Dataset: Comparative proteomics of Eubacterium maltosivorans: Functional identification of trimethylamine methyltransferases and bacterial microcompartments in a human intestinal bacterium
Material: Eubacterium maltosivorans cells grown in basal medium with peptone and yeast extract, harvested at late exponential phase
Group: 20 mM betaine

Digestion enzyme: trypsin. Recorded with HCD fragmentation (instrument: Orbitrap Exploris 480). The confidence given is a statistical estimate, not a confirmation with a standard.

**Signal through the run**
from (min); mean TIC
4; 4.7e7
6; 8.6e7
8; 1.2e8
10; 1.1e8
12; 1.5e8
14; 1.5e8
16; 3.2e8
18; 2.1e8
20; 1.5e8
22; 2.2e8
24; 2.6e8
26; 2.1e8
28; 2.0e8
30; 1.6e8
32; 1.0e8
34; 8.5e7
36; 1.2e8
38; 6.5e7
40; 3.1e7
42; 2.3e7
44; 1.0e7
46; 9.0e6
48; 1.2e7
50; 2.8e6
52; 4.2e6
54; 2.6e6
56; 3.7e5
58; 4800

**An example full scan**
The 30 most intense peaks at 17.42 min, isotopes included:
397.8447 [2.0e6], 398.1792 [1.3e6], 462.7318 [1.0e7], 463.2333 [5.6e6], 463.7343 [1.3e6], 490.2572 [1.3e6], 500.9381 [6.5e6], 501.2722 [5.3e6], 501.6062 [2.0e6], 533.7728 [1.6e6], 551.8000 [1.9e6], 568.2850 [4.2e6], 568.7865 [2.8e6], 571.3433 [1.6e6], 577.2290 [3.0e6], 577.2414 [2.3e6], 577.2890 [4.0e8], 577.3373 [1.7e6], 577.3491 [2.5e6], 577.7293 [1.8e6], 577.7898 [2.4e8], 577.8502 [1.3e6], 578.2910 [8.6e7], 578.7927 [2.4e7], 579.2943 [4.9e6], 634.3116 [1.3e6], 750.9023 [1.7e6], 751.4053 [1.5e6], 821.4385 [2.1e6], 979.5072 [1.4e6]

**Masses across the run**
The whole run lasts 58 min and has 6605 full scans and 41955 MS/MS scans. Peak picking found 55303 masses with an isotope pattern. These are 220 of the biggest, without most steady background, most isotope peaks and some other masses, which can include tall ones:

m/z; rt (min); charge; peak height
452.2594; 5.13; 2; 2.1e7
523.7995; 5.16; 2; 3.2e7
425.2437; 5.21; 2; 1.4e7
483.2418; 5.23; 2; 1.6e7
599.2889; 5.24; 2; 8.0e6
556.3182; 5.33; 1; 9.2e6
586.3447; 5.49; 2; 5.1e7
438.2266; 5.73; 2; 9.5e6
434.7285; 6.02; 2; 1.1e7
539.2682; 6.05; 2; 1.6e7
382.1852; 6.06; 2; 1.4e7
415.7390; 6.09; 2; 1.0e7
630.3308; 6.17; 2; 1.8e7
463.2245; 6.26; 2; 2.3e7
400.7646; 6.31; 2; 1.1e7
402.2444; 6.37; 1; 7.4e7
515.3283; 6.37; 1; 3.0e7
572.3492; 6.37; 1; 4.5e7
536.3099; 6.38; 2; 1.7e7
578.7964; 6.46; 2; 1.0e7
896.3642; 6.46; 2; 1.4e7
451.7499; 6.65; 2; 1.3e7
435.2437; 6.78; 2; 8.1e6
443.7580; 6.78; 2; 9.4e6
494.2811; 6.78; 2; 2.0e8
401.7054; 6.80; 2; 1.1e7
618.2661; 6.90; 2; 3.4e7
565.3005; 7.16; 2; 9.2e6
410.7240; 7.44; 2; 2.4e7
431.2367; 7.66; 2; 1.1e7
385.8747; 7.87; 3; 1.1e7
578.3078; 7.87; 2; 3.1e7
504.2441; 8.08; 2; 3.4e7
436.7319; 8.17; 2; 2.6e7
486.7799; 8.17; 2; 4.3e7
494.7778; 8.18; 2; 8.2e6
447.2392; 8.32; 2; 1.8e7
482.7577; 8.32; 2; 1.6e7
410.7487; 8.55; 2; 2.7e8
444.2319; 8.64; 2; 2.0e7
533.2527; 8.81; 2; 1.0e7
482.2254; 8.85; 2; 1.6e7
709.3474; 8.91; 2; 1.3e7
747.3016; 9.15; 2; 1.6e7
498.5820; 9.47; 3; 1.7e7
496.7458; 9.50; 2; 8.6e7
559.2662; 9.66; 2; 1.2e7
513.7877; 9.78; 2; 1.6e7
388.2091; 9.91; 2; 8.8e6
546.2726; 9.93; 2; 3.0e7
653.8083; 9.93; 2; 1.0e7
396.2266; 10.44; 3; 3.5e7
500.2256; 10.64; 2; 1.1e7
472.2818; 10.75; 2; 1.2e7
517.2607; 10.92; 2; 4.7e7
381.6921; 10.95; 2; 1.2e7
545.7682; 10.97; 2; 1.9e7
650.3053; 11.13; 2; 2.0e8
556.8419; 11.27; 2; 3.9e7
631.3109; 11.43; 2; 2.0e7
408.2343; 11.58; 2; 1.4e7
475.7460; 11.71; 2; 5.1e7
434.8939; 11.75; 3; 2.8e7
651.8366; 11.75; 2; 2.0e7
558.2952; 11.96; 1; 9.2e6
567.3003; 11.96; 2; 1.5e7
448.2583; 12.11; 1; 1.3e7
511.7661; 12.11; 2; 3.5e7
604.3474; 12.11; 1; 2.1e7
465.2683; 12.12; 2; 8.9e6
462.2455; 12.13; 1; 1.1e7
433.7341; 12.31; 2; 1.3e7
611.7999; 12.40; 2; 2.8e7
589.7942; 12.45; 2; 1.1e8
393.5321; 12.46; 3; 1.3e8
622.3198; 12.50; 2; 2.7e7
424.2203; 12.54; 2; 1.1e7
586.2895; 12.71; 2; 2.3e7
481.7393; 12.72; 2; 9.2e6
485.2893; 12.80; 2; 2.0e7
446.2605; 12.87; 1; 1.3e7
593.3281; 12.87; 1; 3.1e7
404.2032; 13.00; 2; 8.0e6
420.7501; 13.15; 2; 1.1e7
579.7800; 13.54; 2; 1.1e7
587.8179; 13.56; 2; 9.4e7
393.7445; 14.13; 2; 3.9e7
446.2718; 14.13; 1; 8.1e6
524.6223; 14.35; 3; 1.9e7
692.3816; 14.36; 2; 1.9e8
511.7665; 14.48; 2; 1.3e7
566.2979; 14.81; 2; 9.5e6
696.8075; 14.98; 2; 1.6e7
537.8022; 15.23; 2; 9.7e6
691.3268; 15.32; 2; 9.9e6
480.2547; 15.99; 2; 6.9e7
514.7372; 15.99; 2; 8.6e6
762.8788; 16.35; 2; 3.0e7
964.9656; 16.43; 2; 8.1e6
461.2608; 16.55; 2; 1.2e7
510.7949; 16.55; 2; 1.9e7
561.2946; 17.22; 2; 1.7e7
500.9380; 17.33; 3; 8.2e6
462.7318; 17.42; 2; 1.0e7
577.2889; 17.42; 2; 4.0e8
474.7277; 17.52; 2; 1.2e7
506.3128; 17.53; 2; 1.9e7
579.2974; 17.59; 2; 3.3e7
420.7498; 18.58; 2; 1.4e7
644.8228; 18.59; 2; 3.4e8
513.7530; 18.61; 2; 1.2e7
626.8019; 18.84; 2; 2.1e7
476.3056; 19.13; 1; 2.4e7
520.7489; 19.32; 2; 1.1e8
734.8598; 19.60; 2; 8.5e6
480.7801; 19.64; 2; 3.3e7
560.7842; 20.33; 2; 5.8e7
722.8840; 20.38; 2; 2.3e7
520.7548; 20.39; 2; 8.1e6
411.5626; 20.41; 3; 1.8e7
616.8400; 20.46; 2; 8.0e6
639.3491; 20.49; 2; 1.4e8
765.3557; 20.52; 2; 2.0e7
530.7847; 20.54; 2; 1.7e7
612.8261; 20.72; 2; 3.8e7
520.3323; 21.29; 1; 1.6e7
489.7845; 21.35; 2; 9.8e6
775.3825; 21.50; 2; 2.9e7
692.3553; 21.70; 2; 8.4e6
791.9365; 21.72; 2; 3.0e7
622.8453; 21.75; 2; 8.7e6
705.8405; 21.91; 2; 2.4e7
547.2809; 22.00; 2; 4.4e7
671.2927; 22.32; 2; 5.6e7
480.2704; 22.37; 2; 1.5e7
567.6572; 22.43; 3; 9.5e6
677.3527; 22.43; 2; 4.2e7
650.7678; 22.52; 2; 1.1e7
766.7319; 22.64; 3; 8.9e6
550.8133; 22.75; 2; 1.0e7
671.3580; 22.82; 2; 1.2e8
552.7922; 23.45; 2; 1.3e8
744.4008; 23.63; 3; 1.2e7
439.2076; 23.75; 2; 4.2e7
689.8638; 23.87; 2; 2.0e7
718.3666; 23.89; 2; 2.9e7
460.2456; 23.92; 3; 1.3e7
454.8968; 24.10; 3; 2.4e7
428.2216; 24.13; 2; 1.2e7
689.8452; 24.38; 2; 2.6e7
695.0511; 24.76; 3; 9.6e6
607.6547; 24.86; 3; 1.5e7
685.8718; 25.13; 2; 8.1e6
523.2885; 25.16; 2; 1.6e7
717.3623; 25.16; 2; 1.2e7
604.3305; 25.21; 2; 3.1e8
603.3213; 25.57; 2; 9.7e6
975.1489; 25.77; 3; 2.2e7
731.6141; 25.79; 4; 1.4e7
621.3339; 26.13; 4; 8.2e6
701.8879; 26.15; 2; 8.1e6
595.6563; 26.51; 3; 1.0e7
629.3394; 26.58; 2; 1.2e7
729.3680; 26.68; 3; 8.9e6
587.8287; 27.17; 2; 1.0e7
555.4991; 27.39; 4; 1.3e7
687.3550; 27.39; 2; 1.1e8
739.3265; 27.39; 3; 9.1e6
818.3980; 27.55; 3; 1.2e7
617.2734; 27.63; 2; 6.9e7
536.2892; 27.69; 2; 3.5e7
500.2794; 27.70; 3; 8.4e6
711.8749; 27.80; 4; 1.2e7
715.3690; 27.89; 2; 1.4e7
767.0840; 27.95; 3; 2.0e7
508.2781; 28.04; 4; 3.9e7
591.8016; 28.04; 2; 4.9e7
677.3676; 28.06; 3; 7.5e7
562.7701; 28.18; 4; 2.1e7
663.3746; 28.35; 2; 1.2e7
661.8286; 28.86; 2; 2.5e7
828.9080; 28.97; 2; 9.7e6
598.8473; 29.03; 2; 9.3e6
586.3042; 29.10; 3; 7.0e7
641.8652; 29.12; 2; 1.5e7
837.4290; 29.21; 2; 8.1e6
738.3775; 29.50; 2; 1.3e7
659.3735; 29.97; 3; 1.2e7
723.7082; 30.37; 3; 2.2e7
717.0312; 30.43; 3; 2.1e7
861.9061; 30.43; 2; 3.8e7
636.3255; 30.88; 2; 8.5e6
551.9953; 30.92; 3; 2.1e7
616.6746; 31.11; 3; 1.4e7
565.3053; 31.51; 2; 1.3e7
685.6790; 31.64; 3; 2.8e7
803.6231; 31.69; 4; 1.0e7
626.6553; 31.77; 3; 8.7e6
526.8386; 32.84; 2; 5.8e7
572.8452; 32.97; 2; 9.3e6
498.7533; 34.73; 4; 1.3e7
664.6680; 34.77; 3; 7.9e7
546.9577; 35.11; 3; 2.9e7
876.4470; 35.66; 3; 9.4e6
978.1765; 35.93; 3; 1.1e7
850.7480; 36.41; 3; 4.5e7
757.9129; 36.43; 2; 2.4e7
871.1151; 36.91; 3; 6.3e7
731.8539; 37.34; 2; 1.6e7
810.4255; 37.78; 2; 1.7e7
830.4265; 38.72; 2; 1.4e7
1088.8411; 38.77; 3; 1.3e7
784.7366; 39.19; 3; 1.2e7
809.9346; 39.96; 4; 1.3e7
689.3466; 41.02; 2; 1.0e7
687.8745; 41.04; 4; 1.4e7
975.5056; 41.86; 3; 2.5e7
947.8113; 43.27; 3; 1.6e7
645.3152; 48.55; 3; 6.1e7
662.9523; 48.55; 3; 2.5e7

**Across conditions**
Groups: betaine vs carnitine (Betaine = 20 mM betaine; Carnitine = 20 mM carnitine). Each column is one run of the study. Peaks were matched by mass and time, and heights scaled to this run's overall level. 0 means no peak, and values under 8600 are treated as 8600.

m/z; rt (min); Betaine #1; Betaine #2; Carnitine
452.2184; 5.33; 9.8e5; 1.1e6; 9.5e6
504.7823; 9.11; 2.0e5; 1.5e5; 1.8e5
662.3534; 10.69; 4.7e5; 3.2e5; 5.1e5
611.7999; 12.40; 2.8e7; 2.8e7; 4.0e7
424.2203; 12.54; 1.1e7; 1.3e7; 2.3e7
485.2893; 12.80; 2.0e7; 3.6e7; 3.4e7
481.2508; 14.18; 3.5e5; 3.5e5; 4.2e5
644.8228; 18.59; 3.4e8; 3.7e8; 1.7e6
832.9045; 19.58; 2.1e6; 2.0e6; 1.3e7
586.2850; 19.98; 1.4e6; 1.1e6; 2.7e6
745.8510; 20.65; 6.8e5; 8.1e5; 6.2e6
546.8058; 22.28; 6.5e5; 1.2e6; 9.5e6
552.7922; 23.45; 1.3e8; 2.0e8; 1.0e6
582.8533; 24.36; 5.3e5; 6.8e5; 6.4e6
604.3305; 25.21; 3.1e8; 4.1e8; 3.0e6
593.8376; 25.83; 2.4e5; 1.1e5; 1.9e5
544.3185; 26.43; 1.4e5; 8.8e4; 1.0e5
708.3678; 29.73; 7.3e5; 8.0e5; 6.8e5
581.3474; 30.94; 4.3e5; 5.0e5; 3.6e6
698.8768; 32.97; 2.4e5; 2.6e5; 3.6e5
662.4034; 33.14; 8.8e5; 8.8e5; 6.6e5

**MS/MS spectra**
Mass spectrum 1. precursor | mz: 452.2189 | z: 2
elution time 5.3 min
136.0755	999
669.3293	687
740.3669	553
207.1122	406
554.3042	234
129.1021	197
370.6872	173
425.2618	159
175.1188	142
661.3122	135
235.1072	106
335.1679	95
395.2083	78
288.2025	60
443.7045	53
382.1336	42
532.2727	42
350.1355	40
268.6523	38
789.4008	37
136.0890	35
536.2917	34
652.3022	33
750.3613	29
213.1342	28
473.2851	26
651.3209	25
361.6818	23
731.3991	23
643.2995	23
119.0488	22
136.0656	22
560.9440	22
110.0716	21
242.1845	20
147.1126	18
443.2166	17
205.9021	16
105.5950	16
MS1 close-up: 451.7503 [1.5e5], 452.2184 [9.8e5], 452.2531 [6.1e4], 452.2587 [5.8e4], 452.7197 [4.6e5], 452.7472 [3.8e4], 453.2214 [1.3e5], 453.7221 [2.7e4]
Fragment matches: 175.12 = y1, 288.20 = y2, 425.26 = y3, 554.30 = y4, 669.33 = y5, 335.17 = y5²⁺, 740.37 = y6, 370.69 = y6²⁺, 235.11 = b2, 350.14 = b3, 536.29 = y4-H2O, 268.65 = y4-H2O²⁺, 651.32 = y5-H2O, 652.30 = y5-NH3, 361.68 = y6-H2O²⁺, 207.11 = a2, 443.22 = p-H2O²⁺, 443.70 = p-NH3²⁺, 382.13 = DEH internal, 110.07 = immonium H, 136.08 = immonium Y
Potential peptides:
1) YADEHIR [0.99]

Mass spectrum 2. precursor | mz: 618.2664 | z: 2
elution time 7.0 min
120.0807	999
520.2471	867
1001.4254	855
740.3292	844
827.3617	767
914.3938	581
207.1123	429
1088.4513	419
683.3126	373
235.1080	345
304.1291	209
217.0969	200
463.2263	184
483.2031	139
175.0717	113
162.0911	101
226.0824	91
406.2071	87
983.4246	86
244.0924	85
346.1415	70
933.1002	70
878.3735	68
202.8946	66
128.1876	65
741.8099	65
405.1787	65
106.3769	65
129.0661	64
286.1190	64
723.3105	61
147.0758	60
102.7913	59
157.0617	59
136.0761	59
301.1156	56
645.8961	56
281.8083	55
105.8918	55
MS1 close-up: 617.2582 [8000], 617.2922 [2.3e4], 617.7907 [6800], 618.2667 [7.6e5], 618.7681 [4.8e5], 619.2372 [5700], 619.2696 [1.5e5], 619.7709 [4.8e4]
Fragment matches: 406.21 = y4, 463.23 = y5, 520.25 = y6, 683.31 = y7, 740.33 = y8, 827.36 = y9, 914.39 = y10, 1001.43 = y11, 1088.45 = y12, 235.11 = b2, 723.31 = y8-NH3, 405.18 = y9-H2O²⁺, 983.42 = y11-H2O, 217.10 = b2-H2O, 304.13 = b3-H2O, 207.11 = a2, 147.08 = SS-CO internal, 157.06 = SS-H2O internal, 175.07 = SS internal, 120.08 = immonium F, 136.08 = immonium Y
Potential peptides:
1) FSSSSGYGGGSSR [0.99]

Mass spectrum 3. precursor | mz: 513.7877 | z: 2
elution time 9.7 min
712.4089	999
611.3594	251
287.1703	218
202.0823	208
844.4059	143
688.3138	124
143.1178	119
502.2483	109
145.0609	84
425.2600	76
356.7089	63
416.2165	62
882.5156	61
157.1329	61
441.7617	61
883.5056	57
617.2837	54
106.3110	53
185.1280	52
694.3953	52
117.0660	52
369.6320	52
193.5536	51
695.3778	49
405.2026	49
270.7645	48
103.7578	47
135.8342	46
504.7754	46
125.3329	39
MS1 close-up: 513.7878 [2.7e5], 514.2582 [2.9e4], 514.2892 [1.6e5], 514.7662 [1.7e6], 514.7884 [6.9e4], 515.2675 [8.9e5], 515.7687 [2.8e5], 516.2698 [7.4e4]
Fragment matches: 425.26 = y3, 611.36 = y5, 712.41 = y6, 356.71 = y6²⁺, 882.52 = y8, 441.76 = y8²⁺, 145.06 = b2, 202.08 = b3, 416.22 = b5, 694.40 = y6-H2O, 695.38 = y6-NH3, 117.07 = a2
Potential peptides:
1) SGGITVSHLR [0.99]

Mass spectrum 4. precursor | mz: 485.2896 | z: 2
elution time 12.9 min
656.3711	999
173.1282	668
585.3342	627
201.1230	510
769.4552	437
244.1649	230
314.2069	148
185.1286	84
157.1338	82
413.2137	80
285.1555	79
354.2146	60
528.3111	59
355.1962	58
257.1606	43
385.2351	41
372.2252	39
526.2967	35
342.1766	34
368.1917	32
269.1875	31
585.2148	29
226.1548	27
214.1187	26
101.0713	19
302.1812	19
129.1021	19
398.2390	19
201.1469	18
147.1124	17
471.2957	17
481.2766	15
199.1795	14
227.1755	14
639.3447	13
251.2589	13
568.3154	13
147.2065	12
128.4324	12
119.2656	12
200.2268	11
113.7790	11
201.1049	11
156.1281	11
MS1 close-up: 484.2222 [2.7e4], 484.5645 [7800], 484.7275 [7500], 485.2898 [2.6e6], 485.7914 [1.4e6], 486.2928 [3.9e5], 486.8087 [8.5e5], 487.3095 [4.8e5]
Fragment matches: 147.11 = y1, 244.16 = y2, 372.23 = y3, 471.30 = y4, 528.31 = y5, 585.33 = y6, 656.37 = y7, 769.46 = y8, 385.24 = y8²⁺, 201.12 = b2, 314.21 = b3, 129.10 = y1-H2O, 226.15 = y2-H2O, 354.21 = y3-H2O, 355.20 = y3-NH3, 639.34 = y7-NH3, 481.28 = b6-H2O, 173.13 = a2, 157.13 = IA-CO internal, 185.13 = IA internal, 199.18 = LI-CO internal, 214.12 = GGV internal, 227.18 = LI internal, 285.16 = GVQ internal, 342.18 = GGVQ internal, 101.07 = immonium Q
Potential peptides:
1) SLIAGGVQPK [0.99]

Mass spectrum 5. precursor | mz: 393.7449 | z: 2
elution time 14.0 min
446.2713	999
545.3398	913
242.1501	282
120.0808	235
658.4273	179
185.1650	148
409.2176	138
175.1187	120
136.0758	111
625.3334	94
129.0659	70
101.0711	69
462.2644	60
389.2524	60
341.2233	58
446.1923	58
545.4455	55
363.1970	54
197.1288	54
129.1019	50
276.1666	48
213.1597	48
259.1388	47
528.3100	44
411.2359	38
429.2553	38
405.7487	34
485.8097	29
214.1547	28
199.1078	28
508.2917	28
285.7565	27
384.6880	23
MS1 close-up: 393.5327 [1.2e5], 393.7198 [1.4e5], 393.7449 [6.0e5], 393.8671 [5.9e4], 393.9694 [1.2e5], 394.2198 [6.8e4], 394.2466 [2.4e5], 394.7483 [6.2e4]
Fragment matches: 175.12 = y1, 276.17 = y2, 389.25 = y3, 446.27 = y4, 545.34 = y5, 658.43 = y6, 129.07 = b2, 242.15 = b3, 341.22 = b4, 259.14 = y2-NH3, 528.31 = y5-NH3, 101.07 = a2, 214.15 = a3, 185.17 = IV-CO internal, 213.16 = IV internal
Potential peptides:
1) GAIVGLTR [0.99]

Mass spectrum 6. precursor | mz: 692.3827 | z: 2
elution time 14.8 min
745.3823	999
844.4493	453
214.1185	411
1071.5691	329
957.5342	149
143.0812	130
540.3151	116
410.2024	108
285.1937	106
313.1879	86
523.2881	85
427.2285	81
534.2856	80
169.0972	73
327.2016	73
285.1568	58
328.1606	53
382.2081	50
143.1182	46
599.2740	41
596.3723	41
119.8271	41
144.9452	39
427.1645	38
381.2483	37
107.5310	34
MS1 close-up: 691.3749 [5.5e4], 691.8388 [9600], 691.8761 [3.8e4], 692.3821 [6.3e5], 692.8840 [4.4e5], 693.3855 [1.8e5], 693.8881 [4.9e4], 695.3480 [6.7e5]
Fragment matches: 534.29 = y6, 745.38 = y8, 844.45 = y9, 957.53 = y10, 1071.57 = y11, 143.08 = b2, 214.12 = b3, 313.19 = b4, 427.23 = b5, 540.32 = b6, 410.20 = b5-NH3, 523.29 = b6-NH3, 285.19 = a4, 285.16 = AVN internal, 327.20 = VNI internal
Potential peptides:
1) AAAVNIVPNSTGAAK [0.99]

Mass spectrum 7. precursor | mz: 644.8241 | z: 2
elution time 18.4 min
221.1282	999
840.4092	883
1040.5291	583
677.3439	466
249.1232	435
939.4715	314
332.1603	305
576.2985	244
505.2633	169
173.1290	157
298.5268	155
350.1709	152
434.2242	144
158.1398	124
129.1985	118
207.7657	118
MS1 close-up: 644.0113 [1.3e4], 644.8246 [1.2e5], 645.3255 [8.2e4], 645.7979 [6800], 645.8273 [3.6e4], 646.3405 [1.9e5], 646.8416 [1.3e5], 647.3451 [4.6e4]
Fragment matches: 434.22 = y4, 505.26 = y5, 576.30 = y6, 677.34 = y7, 840.41 = y8, 939.47 = y9, 1040.53 = y10, 249.12 = b2, 350.17 = b3, 332.16 = b3-H2O, 221.13 = a2
Potential peptides:
1) TFTVYTAAGETK [0.99]

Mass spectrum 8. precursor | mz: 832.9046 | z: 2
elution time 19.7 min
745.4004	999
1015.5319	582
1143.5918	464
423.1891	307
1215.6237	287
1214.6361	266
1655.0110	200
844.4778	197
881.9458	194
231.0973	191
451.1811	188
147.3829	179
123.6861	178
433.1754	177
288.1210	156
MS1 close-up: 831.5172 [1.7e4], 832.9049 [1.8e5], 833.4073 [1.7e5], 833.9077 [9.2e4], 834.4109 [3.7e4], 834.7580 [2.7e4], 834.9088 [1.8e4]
Fragment matches: 745.40 = y6, 844.48 = y7, 1015.53 = y9, 1143.59 = y10, 1214.64 = y11, 231.10 = b2, 288.12 = b3, 451.18 = b4, 433.18 = b4-H2O, 423.19 = a4
Potential peptides:
1) TEGYAQGNVPMQTLR [0.99]

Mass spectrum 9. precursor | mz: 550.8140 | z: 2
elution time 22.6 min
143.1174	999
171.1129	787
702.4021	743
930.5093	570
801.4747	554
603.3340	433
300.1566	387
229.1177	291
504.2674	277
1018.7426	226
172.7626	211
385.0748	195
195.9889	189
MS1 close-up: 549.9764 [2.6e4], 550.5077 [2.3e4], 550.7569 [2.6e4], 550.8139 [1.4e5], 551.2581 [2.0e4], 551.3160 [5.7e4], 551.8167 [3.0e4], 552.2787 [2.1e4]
Fragment matches: 504.27 = y4, 603.33 = y5, 702.40 = y6, 801.47 = y7, 930.51 = y8, 171.11 = b2, 300.16 = b3, 143.12 = a2, 229.12 = VE internal
Potential peptides:
1) AVEVVVDELK [0.99]

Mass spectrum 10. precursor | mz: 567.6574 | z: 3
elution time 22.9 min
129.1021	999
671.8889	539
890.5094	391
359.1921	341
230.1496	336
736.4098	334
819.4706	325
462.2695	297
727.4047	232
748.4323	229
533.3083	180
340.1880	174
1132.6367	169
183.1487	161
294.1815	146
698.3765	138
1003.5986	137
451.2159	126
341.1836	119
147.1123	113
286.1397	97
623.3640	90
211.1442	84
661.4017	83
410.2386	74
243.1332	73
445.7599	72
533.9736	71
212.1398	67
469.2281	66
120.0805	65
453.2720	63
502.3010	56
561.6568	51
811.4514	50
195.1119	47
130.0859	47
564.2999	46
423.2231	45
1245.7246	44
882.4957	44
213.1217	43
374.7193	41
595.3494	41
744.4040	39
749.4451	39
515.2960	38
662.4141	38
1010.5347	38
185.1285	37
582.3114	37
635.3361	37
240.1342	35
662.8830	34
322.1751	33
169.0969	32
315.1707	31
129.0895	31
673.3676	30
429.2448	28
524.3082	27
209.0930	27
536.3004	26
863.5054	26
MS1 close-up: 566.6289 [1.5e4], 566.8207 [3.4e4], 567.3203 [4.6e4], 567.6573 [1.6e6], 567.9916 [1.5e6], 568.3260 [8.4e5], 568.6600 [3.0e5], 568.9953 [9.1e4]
Fragment matches: 147.11 = y1, 294.18 = y2, 462.27 = y4, 533.31 = y5, 661.40 = y6, 748.43 = y7, 374.72 = y7²⁺, 819.47 = y8, 410.24 = y8²⁺, 890.51 = y9, 445.76 = y9²⁺, 1003.60 = y10, 502.30 = y10²⁺, 1132.64 = y11, 1245.72 = y12, 623.36 = y12²⁺, 671.89 = y13²⁺, 736.41 = y14²⁺, 533.97 = y15³⁺, 230.15 = b2, 359.19 = b3, 698.38 = b6, 811.45 = b7, 882.50 = b8, 129.10 = y1-H2O, 130.09 = y1-NH3, 662.88 = y13-H2O²⁺, 727.40 = y14-H2O²⁺, 212.14 = b2-H2O, 213.12 = b2-NH3, 341.18 = b3-H2O, 561.66 = p-H2O³⁺, 169.10 = AP internal, 183.15 = PI-CO internal, 185.13 = IA internal, 211.14 = PI internal, 240.13 = APA internal, 243.13 = IE internal, 322.18 = EPI-H2O internal, 340.19 = EPI internal, 453.27 = PIEI internal, 469.23 = EPIE internal, 524.31 = PIEIA internal, 120.08 = immonium F
Potential peptides:
1) TKEPIEIAASKAPAFK [0.99]

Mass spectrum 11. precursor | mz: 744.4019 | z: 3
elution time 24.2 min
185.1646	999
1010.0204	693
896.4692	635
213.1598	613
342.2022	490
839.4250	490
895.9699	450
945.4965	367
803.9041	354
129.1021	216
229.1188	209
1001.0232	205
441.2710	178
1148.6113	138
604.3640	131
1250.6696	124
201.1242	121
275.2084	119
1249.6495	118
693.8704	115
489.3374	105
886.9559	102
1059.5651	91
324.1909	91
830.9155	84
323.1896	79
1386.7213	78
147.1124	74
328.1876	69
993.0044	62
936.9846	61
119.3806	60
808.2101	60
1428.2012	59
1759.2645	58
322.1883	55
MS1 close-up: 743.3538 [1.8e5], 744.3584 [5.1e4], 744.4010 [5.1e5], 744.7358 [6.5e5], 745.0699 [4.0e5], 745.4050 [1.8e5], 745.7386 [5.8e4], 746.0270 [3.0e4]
Fragment matches: 147.11 = y1, 275.21 = y2, 489.34 = y4, 604.36 = y5, 1148.61 = y10, 1249.65 = y11, 1386.72 = y12, 693.87 = y12²⁺, 803.90 = y14²⁺, 839.43 = y15²⁺, 895.97 = y16²⁺, 945.50 = y17²⁺, 1010.02 = y18²⁺, 1059.57 = y19²⁺, 213.16 = b2, 342.20 = b3, 441.27 = b4, 129.10 = y1-H2O, 830.92 = y15-NH3²⁺, 886.96 = y16-H2O²⁺, 936.98 = y17-NH3²⁺, 1001.02 = y18-H2O²⁺, 324.19 = b3-H2O, 185.16 = a2, 201.12 = TV internal, 229.12 = VE internal, 328.19 = VEV internal, 896.47 = y16²⁺ isotope
Potential peptides:
1) LVEVIAGYHTSQETVDTIKK [0.99]

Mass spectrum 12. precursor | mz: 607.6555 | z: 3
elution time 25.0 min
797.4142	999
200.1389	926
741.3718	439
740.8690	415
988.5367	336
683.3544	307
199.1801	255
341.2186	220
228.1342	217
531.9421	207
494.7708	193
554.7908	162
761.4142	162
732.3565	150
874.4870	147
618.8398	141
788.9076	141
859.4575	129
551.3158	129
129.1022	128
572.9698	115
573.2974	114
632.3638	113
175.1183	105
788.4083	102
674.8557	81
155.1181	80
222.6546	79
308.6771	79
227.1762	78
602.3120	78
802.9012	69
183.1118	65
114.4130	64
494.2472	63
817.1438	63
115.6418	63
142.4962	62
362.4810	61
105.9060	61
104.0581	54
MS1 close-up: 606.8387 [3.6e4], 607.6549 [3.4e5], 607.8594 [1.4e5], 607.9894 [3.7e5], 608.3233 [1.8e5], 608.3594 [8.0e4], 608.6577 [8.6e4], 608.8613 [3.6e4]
Fragment matches: 175.12 = y1, 222.65 = y3²⁺, 308.68 = y5²⁺, 554.79 = y9²⁺, 618.84 = y10²⁺, 683.35 = y11²⁺, 740.87 = y12²⁺, 494.25 = y12³⁺, 797.41 = y13²⁺, 531.94 = y13³⁺, 228.13 = b2, 341.22 = b3, 674.86 = y11-NH3²⁺, 732.36 = y12-NH3²⁺, 788.41 = y13-H2O²⁺, 788.91 = y13-NH3²⁺, 200.14 = a2, 199.18 = IL-CO internal, 227.18 = IL internal, 741.37 = y12²⁺ isotope
Potential peptides:
1) NILDEKYTVEGDLRR [0.99]

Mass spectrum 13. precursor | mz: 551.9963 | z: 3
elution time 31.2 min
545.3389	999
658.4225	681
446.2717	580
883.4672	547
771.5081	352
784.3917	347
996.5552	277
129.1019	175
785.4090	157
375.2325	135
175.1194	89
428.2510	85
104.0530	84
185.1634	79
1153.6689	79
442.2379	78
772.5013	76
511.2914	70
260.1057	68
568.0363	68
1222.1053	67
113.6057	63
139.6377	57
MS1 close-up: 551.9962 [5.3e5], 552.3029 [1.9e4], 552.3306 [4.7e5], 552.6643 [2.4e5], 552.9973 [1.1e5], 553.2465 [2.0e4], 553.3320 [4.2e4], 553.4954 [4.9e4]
Fragment matches: 175.12 = y1, 375.23 = y3, 446.27 = y4, 545.34 = y5, 658.42 = y6, 771.51 = y7, 260.11 = b3, 784.39 = b8, 883.47 = b9, 442.24 = b9²⁺, 996.56 = b10, 104.05 = immonium M
Potential peptides:
1) MAGLKPDAVIIVATVR [0.99]

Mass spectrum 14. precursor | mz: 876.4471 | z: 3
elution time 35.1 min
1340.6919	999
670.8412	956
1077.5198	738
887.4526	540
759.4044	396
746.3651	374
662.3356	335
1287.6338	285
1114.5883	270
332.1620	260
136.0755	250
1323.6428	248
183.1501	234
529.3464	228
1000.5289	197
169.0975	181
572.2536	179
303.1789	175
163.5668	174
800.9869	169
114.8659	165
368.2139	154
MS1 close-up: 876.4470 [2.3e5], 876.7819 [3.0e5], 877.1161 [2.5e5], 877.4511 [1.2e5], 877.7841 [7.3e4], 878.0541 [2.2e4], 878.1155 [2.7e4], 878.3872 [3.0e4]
Fragment matches: 303.18 = y2, 529.35 = y4, 759.40 = y6, 887.45 = y7, 1000.53 = y8, 1114.59 = y9, 1340.69 = y11, 670.84 = y11²⁺, 746.37 = b6, 1077.52 = b9, 1287.63 = b11, 1323.64 = y11-NH3, 662.34 = y11-NH3²⁺, 169.10 = PA internal, 332.16 = PAY internal, 136.08 = immonium Y
Potential peptides:
1) M(+15.99)KGWQVPAYPLPENLQDDIIQR [0.85]

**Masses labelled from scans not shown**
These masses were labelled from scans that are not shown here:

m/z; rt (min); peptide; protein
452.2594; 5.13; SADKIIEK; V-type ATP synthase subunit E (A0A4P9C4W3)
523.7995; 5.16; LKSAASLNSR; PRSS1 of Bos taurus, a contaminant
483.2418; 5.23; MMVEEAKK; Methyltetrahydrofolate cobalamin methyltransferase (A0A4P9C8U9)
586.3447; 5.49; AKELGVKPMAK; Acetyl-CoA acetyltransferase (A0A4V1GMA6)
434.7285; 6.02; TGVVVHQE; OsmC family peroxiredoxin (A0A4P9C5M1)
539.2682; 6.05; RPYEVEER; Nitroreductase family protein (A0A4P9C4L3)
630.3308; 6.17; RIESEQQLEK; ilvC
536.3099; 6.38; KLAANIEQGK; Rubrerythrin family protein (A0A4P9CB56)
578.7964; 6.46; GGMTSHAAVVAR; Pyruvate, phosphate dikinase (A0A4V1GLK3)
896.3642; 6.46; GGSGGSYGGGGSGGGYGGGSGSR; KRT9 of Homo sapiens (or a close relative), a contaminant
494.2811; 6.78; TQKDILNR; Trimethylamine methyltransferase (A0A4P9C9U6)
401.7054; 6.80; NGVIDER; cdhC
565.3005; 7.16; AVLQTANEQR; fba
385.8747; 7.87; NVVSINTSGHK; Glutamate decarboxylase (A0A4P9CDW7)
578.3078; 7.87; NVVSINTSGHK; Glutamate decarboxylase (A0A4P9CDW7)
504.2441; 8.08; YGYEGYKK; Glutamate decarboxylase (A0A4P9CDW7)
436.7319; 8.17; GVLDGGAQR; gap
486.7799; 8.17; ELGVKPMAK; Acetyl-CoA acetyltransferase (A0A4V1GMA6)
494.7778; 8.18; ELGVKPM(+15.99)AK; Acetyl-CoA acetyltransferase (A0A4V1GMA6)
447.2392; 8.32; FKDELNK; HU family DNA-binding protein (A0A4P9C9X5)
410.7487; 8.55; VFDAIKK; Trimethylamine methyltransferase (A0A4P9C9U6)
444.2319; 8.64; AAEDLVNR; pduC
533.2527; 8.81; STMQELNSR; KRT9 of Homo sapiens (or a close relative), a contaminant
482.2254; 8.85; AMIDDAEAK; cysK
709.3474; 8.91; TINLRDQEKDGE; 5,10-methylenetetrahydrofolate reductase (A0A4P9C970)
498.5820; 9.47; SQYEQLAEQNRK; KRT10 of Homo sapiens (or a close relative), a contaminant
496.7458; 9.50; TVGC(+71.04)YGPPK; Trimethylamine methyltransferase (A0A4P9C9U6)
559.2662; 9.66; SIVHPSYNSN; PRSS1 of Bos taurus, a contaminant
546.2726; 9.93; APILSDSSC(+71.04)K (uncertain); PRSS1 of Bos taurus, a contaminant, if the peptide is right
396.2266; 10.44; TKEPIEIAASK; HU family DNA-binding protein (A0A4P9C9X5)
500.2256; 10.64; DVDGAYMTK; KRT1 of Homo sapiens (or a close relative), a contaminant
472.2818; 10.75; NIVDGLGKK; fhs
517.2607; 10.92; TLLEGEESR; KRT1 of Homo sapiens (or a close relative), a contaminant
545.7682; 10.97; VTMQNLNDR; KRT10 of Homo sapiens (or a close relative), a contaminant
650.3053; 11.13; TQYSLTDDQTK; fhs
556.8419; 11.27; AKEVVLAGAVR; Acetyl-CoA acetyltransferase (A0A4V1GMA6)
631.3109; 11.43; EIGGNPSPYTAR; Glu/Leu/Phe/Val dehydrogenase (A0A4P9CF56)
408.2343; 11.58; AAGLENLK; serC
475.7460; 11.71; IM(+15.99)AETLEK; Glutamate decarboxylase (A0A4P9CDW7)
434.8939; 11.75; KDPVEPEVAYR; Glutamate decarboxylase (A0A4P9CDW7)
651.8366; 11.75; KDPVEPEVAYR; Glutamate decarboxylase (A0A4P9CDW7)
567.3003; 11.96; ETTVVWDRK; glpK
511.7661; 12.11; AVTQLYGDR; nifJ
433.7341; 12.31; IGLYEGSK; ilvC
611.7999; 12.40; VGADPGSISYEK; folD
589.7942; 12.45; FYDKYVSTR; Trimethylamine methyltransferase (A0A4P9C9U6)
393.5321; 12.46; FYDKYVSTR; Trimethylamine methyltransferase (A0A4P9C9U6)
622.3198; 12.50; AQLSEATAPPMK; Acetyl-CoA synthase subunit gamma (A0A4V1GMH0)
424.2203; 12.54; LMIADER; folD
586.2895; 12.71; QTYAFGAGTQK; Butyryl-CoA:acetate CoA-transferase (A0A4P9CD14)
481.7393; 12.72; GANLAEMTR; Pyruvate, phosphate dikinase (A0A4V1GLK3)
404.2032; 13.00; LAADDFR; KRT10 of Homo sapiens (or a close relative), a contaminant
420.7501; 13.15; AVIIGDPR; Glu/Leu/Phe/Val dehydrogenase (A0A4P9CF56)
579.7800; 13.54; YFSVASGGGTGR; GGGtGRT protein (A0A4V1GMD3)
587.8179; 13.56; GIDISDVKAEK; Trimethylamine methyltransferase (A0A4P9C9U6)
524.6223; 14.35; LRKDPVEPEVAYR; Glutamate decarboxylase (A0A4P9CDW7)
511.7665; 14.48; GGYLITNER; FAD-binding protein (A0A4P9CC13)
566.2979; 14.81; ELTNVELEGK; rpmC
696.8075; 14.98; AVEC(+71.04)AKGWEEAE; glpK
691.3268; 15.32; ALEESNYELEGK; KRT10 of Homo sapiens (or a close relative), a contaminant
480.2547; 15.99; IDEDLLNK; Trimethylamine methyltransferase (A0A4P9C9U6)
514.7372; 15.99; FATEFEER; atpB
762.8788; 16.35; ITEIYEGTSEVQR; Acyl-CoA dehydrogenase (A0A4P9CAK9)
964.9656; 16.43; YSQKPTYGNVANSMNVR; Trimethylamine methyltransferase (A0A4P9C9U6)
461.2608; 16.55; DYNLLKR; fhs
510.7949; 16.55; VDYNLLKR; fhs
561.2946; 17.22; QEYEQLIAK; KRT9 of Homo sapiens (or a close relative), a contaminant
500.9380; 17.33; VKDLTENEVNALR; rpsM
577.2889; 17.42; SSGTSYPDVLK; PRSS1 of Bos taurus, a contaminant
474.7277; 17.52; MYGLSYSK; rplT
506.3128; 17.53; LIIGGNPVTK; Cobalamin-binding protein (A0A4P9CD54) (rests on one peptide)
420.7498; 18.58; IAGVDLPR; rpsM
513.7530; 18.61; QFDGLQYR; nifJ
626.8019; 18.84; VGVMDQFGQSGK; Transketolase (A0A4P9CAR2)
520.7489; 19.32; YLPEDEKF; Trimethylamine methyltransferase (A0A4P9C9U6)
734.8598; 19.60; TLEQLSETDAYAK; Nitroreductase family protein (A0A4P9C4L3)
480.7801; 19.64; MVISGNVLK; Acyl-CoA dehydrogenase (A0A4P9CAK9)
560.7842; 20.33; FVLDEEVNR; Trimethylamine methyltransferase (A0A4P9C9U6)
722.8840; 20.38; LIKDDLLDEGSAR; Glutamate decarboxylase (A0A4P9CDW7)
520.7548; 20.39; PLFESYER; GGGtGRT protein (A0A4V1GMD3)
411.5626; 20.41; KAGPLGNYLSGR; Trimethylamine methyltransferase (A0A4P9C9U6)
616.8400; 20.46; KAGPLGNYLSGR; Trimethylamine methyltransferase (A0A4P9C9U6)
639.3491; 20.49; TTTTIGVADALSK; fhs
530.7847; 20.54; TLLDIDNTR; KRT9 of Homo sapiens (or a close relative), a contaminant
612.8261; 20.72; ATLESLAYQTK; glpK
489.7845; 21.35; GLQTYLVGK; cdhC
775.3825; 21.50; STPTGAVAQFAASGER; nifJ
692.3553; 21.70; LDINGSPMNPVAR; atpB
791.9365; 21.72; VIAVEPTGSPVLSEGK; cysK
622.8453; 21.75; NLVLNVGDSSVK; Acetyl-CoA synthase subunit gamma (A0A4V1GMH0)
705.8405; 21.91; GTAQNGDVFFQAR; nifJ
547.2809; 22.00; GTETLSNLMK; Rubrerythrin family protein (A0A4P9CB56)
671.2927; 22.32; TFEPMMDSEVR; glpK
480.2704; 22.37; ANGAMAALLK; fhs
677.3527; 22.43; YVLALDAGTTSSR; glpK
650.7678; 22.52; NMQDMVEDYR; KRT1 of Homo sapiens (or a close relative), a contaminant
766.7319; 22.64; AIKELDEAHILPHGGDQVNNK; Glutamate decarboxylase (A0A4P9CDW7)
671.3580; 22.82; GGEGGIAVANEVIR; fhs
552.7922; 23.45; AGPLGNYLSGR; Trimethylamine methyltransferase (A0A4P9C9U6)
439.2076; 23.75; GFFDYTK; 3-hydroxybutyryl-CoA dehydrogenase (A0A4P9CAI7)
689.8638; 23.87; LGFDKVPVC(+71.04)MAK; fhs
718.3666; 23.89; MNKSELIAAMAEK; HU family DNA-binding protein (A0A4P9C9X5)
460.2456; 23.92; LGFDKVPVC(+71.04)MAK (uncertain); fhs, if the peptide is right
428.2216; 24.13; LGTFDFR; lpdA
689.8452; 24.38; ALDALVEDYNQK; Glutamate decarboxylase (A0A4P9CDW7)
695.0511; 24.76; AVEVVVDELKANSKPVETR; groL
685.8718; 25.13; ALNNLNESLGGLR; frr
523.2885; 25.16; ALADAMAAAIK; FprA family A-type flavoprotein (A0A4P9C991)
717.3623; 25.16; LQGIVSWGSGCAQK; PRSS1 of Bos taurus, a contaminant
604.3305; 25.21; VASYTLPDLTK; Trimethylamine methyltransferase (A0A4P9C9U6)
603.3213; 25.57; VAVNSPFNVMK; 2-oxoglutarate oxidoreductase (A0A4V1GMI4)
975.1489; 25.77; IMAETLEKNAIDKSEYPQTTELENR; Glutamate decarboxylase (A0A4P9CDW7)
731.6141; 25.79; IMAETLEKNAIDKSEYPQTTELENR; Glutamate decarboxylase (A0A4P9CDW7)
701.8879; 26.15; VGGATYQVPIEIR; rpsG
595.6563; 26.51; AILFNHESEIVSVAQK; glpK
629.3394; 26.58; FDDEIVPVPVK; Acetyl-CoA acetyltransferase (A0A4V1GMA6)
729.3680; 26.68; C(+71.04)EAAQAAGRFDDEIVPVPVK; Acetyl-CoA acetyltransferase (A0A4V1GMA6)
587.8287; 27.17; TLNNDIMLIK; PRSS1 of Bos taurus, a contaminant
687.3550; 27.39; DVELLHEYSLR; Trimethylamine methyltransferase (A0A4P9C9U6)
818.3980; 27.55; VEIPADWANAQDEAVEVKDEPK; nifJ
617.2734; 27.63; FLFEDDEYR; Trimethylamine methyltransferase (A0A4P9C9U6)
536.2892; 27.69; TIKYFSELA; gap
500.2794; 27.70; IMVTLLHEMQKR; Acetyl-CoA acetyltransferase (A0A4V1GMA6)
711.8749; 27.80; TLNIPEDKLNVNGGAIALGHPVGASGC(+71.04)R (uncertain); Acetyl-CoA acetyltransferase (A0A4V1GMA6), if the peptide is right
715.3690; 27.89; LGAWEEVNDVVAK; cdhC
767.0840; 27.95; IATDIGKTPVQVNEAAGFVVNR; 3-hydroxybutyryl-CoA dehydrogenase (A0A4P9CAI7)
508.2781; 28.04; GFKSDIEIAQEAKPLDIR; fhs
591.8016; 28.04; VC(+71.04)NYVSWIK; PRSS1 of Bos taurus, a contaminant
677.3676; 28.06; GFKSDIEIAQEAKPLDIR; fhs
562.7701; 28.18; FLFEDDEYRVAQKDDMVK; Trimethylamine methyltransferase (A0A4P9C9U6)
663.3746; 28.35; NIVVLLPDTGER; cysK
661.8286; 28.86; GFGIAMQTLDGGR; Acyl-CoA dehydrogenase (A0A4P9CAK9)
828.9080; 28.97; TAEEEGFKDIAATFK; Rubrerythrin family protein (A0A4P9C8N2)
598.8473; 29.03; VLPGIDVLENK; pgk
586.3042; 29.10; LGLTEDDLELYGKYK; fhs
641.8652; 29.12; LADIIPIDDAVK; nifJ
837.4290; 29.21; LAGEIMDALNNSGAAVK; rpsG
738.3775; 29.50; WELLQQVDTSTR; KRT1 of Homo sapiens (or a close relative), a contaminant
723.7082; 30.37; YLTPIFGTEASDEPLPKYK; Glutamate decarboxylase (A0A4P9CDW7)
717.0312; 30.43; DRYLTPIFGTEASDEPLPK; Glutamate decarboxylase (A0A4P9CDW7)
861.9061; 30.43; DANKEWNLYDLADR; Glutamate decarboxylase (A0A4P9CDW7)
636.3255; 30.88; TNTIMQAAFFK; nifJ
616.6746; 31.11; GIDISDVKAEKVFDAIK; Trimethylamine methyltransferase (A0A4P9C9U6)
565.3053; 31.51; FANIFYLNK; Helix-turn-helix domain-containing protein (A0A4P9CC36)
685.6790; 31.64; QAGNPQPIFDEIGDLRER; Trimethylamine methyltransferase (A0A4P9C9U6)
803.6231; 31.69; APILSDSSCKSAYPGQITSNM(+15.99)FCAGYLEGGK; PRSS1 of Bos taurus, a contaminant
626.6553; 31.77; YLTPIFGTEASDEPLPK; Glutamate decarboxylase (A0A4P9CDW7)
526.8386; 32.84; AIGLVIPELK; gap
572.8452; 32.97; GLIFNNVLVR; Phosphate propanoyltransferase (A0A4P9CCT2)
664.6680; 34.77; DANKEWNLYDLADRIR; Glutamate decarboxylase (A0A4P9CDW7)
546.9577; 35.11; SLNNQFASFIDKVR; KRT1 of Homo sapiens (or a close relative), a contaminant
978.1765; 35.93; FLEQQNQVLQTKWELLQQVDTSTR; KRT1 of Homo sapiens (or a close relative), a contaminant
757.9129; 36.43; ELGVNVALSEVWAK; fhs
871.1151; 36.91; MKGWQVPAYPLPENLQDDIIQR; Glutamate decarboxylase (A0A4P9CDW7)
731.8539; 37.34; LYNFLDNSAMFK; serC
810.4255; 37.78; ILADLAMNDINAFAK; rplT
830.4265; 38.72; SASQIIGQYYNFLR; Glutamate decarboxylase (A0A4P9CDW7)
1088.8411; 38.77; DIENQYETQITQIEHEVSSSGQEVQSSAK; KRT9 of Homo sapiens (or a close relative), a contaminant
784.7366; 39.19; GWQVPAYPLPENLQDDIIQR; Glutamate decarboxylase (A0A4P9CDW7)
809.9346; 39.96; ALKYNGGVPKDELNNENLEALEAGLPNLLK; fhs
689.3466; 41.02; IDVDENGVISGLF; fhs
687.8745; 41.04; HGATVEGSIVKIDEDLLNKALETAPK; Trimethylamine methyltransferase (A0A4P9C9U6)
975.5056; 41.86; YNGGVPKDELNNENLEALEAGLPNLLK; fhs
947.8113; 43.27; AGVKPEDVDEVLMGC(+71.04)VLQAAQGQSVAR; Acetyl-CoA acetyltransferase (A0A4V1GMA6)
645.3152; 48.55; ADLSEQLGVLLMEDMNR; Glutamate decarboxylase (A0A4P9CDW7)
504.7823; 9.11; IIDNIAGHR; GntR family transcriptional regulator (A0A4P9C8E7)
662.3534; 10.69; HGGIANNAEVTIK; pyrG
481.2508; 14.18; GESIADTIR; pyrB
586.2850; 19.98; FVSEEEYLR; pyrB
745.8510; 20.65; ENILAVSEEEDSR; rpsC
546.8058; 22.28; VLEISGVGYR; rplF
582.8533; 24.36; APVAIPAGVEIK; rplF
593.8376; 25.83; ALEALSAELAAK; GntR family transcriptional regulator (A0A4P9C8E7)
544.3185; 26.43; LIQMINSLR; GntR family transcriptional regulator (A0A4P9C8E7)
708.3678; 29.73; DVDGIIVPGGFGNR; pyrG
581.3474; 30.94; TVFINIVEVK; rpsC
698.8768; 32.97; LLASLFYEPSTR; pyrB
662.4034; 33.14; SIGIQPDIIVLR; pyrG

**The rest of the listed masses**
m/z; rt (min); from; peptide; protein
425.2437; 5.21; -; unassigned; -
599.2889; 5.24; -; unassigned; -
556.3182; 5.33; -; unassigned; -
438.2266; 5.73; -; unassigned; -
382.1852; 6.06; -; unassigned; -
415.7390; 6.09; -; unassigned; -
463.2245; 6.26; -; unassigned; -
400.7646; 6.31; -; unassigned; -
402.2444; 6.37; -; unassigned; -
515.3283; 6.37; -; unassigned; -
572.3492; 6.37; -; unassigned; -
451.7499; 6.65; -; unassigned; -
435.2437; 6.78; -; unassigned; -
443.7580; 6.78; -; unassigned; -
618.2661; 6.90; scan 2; FSSSSGYGGGSSR; KRT9 of Homo sapiens (or a close relative), a contaminant
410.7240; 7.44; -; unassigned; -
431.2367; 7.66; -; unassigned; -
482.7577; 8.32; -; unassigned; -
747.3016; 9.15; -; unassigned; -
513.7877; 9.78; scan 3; SGGITVSHLR; nifJ
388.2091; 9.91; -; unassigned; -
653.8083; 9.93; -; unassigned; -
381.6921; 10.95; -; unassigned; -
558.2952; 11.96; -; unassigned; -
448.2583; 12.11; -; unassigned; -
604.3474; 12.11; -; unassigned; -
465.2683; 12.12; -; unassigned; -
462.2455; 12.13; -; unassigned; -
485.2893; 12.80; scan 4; SLIAGGVQPK; folD
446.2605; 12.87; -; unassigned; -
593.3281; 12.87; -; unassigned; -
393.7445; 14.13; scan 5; GAIVGLTR; glpK
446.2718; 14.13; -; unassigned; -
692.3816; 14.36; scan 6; AAAVNIVPNSTGAAK; gap
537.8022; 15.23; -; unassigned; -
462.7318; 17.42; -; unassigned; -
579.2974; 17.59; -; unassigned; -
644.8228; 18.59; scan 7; TFTVYTAAGETK; Trimethylamine methyltransferase (A0A4P9C9U6)
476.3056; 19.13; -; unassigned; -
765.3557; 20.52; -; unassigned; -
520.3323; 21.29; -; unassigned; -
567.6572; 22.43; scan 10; TKEPIEIAASKAPAFK; HU family DNA-binding protein (A0A4P9C9X5)
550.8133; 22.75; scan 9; AVEVVVDELK; groL
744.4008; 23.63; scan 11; LVEVIAGYHTSQETVDTIKK; 3-hydroxybutyryl-CoA dehydrogenase (A0A4P9CAI7)
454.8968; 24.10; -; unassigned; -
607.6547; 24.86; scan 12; NILDEKYTVEGDLRR; rpsM
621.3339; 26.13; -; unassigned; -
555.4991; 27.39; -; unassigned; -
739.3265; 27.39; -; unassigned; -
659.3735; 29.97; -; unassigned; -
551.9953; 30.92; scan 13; MAGLKPDAVIIVATVR; fhs
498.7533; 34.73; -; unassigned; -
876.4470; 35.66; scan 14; M(+15.99)KGWQVPAYPLPENLQDDIIQR; Glutamate decarboxylase (A0A4P9CDW7)
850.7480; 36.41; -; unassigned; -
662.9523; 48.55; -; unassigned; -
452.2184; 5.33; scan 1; YADEHIR; rplF
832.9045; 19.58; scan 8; TEGYAQGNVPMQTLR; rpsC

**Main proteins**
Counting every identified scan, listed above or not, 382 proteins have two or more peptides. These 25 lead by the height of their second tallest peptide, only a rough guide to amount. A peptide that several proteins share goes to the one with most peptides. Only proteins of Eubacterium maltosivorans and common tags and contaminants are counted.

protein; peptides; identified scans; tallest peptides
Trimethylamine methyltransferase (CPZ25_013865, A0A4P9C9U6); 61; 211; 3.4e8 3.1e8 2.7e8
Formate--tetrahydrofolate ligase (fhs, A0A4P9C900); 52; 151; 2.0e8 1.4e8 1.2e8
Glutamate decarboxylase (CPZ25_017700, A0A4P9CDW7); 51; 191; 7.9e7 6.3e7 6.1e7
Glyceraldehyde-3-phosphate dehydrogenase (gap, A0A4P9CD46); 24; 78; 1.9e8 5.8e7 3.5e7
Serine protease 1 (PRSS1, P00760, Bos taurus), a common contaminant; 20; 59; 4.0e8 4.9e7 3.2e7
Acetyl-CoA acetyltransferase (CPZ25_015195, A0A4V1GMA6); 32; 87; 5.1e7 4.3e7 3.9e7
Glycerol kinase (glpK, A0A4P9C9B7); 29; 72; 5.6e7 4.2e7 3.9e7
Keratin, type I cytoskeletal 9 (KRT9, P35527, Homo sapiens), a common contaminant; 26; 44; 9.1e7 3.4e7 1.7e7
Acyl-CoA dehydrogenase (CPZ25_015210, A0A4P9CAK9); 20; 52; 3.3e7 3.0e7 2.5e7
Pyruvate:ferredoxin oxidoreductase (nifJ, A0A4P9C5U9); 59; 130; 3.5e7 2.9e7 2.4e7
Keratin, type II cytoskeletal 1 (KRT1, P04264, Homo sapiens), a common contaminant; 34; 59; 4.7e7 2.9e7 2.1e7
HU family DNA-binding protein (CPZ25_009200, A0A4P9C9X5); 12; 38; 3.5e7 2.9e7 1.8e7
3-hydroxybutyryl-CoA dehydrogenase (CPZ25_015205, A0A4P9CAI7); 8; 31; 4.2e7 2.0e7 1.2e7
Bifunctional protein FolD (folD, A0A4P9CB19); 4; 7; 2.8e7 2.0e7 1.1e7
Keratin, type I cytoskeletal 10 (KRT10, P13645, Homo sapiens), a common contaminant; 20; 36; 1.9e7 1.7e7 1.2e7
Rubrerythrin family protein (CPZ25_016520, A0A4P9CB56); 13; 26; 4.4e7 1.7e7 5.7e6
Cysteine synthase (cysK, A0A4P9CC48); 21; 41; 3.0e7 1.6e7 1.2e7
Phosphoserine aminotransferase (serC, A0A4P9CB50); 19; 32; 1.6e7 1.4e7 7.6e6
Small ribosomal subunit protein uS13 (rpsM, A0A4P9C8H4); 10; 23; 1.5e7 1.4e7 8.2e6
Ketol-acid reductoisomerase (NADP(+)) (ilvC, A0A4P9C686); 14; 28; 1.8e7 1.3e7 3.8e6
Large ribosomal subunit protein bL20 (rplT, A0A4P9C512); 5; 9; 1.7e7 1.2e7 1.9e6
CO-methylating acetyl-CoA synthase (cdhC, A0A4P9CC37); 27; 44; 1.4e7 1.1e7 9.8e6
Glu/Leu/Phe/Val dehydrogenase (CPZ25_019405, A0A4P9CF56); 14; 20; 2.0e7 1.1e7 6.5e6
Chaperonin GroEL (groL, A0A4P9CBZ7); 22; 39; 1.4e7 1.0e7 9.6e6
Pyruvate, phosphate dikinase (CPZ25_001755, A0A4V1GLK3); 31; 49; 1.0e7 9.2e6 4.9e6

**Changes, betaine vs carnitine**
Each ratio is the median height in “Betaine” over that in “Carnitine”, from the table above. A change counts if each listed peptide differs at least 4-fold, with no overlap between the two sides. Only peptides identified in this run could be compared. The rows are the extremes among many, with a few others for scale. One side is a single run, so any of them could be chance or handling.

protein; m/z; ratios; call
Trimethylamine methyltransferase (CPZ25_013865, A0A4P9C9U6); 644.8228, 604.3305, 552.7922; 210, 120, 160; higher in Betaine
CTP synthase (pyrG, A0A4P9CAG8); 662.4034, 708.3678, 662.3534; 1.3, 1.1, 0.77; no clear change
GntR family transcriptional regulator (CPZ25_010585, A0A4P9C8E7); 593.8376, 504.7823, 544.3185; 0.92, 0.97, 1.1; no clear change
Bifunctional protein FolD (folD, A0A4P9CB19); 611.7999, 485.2893, 424.2203; 0.7, 0.82, 0.52; no clear change
Aspartate carbamoyltransferase (pyrB, A0A4P9C8L9); 586.2850, 481.2508, 698.8768; 0.46, 0.83, 0.69; no clear change
Small ribosomal subunit protein uS3 (rpsC, A0A4P9C8C9); 832.9045, 745.8510, 581.3474; 0.16, 0.12, 0.13; lower in Betaine
Large ribosomal subunit protein uL6 (rplF, A0A4P9C8I4); 452.2184, 546.8058, 582.8533; 0.11, 0.097, 0.095; lower in Betaine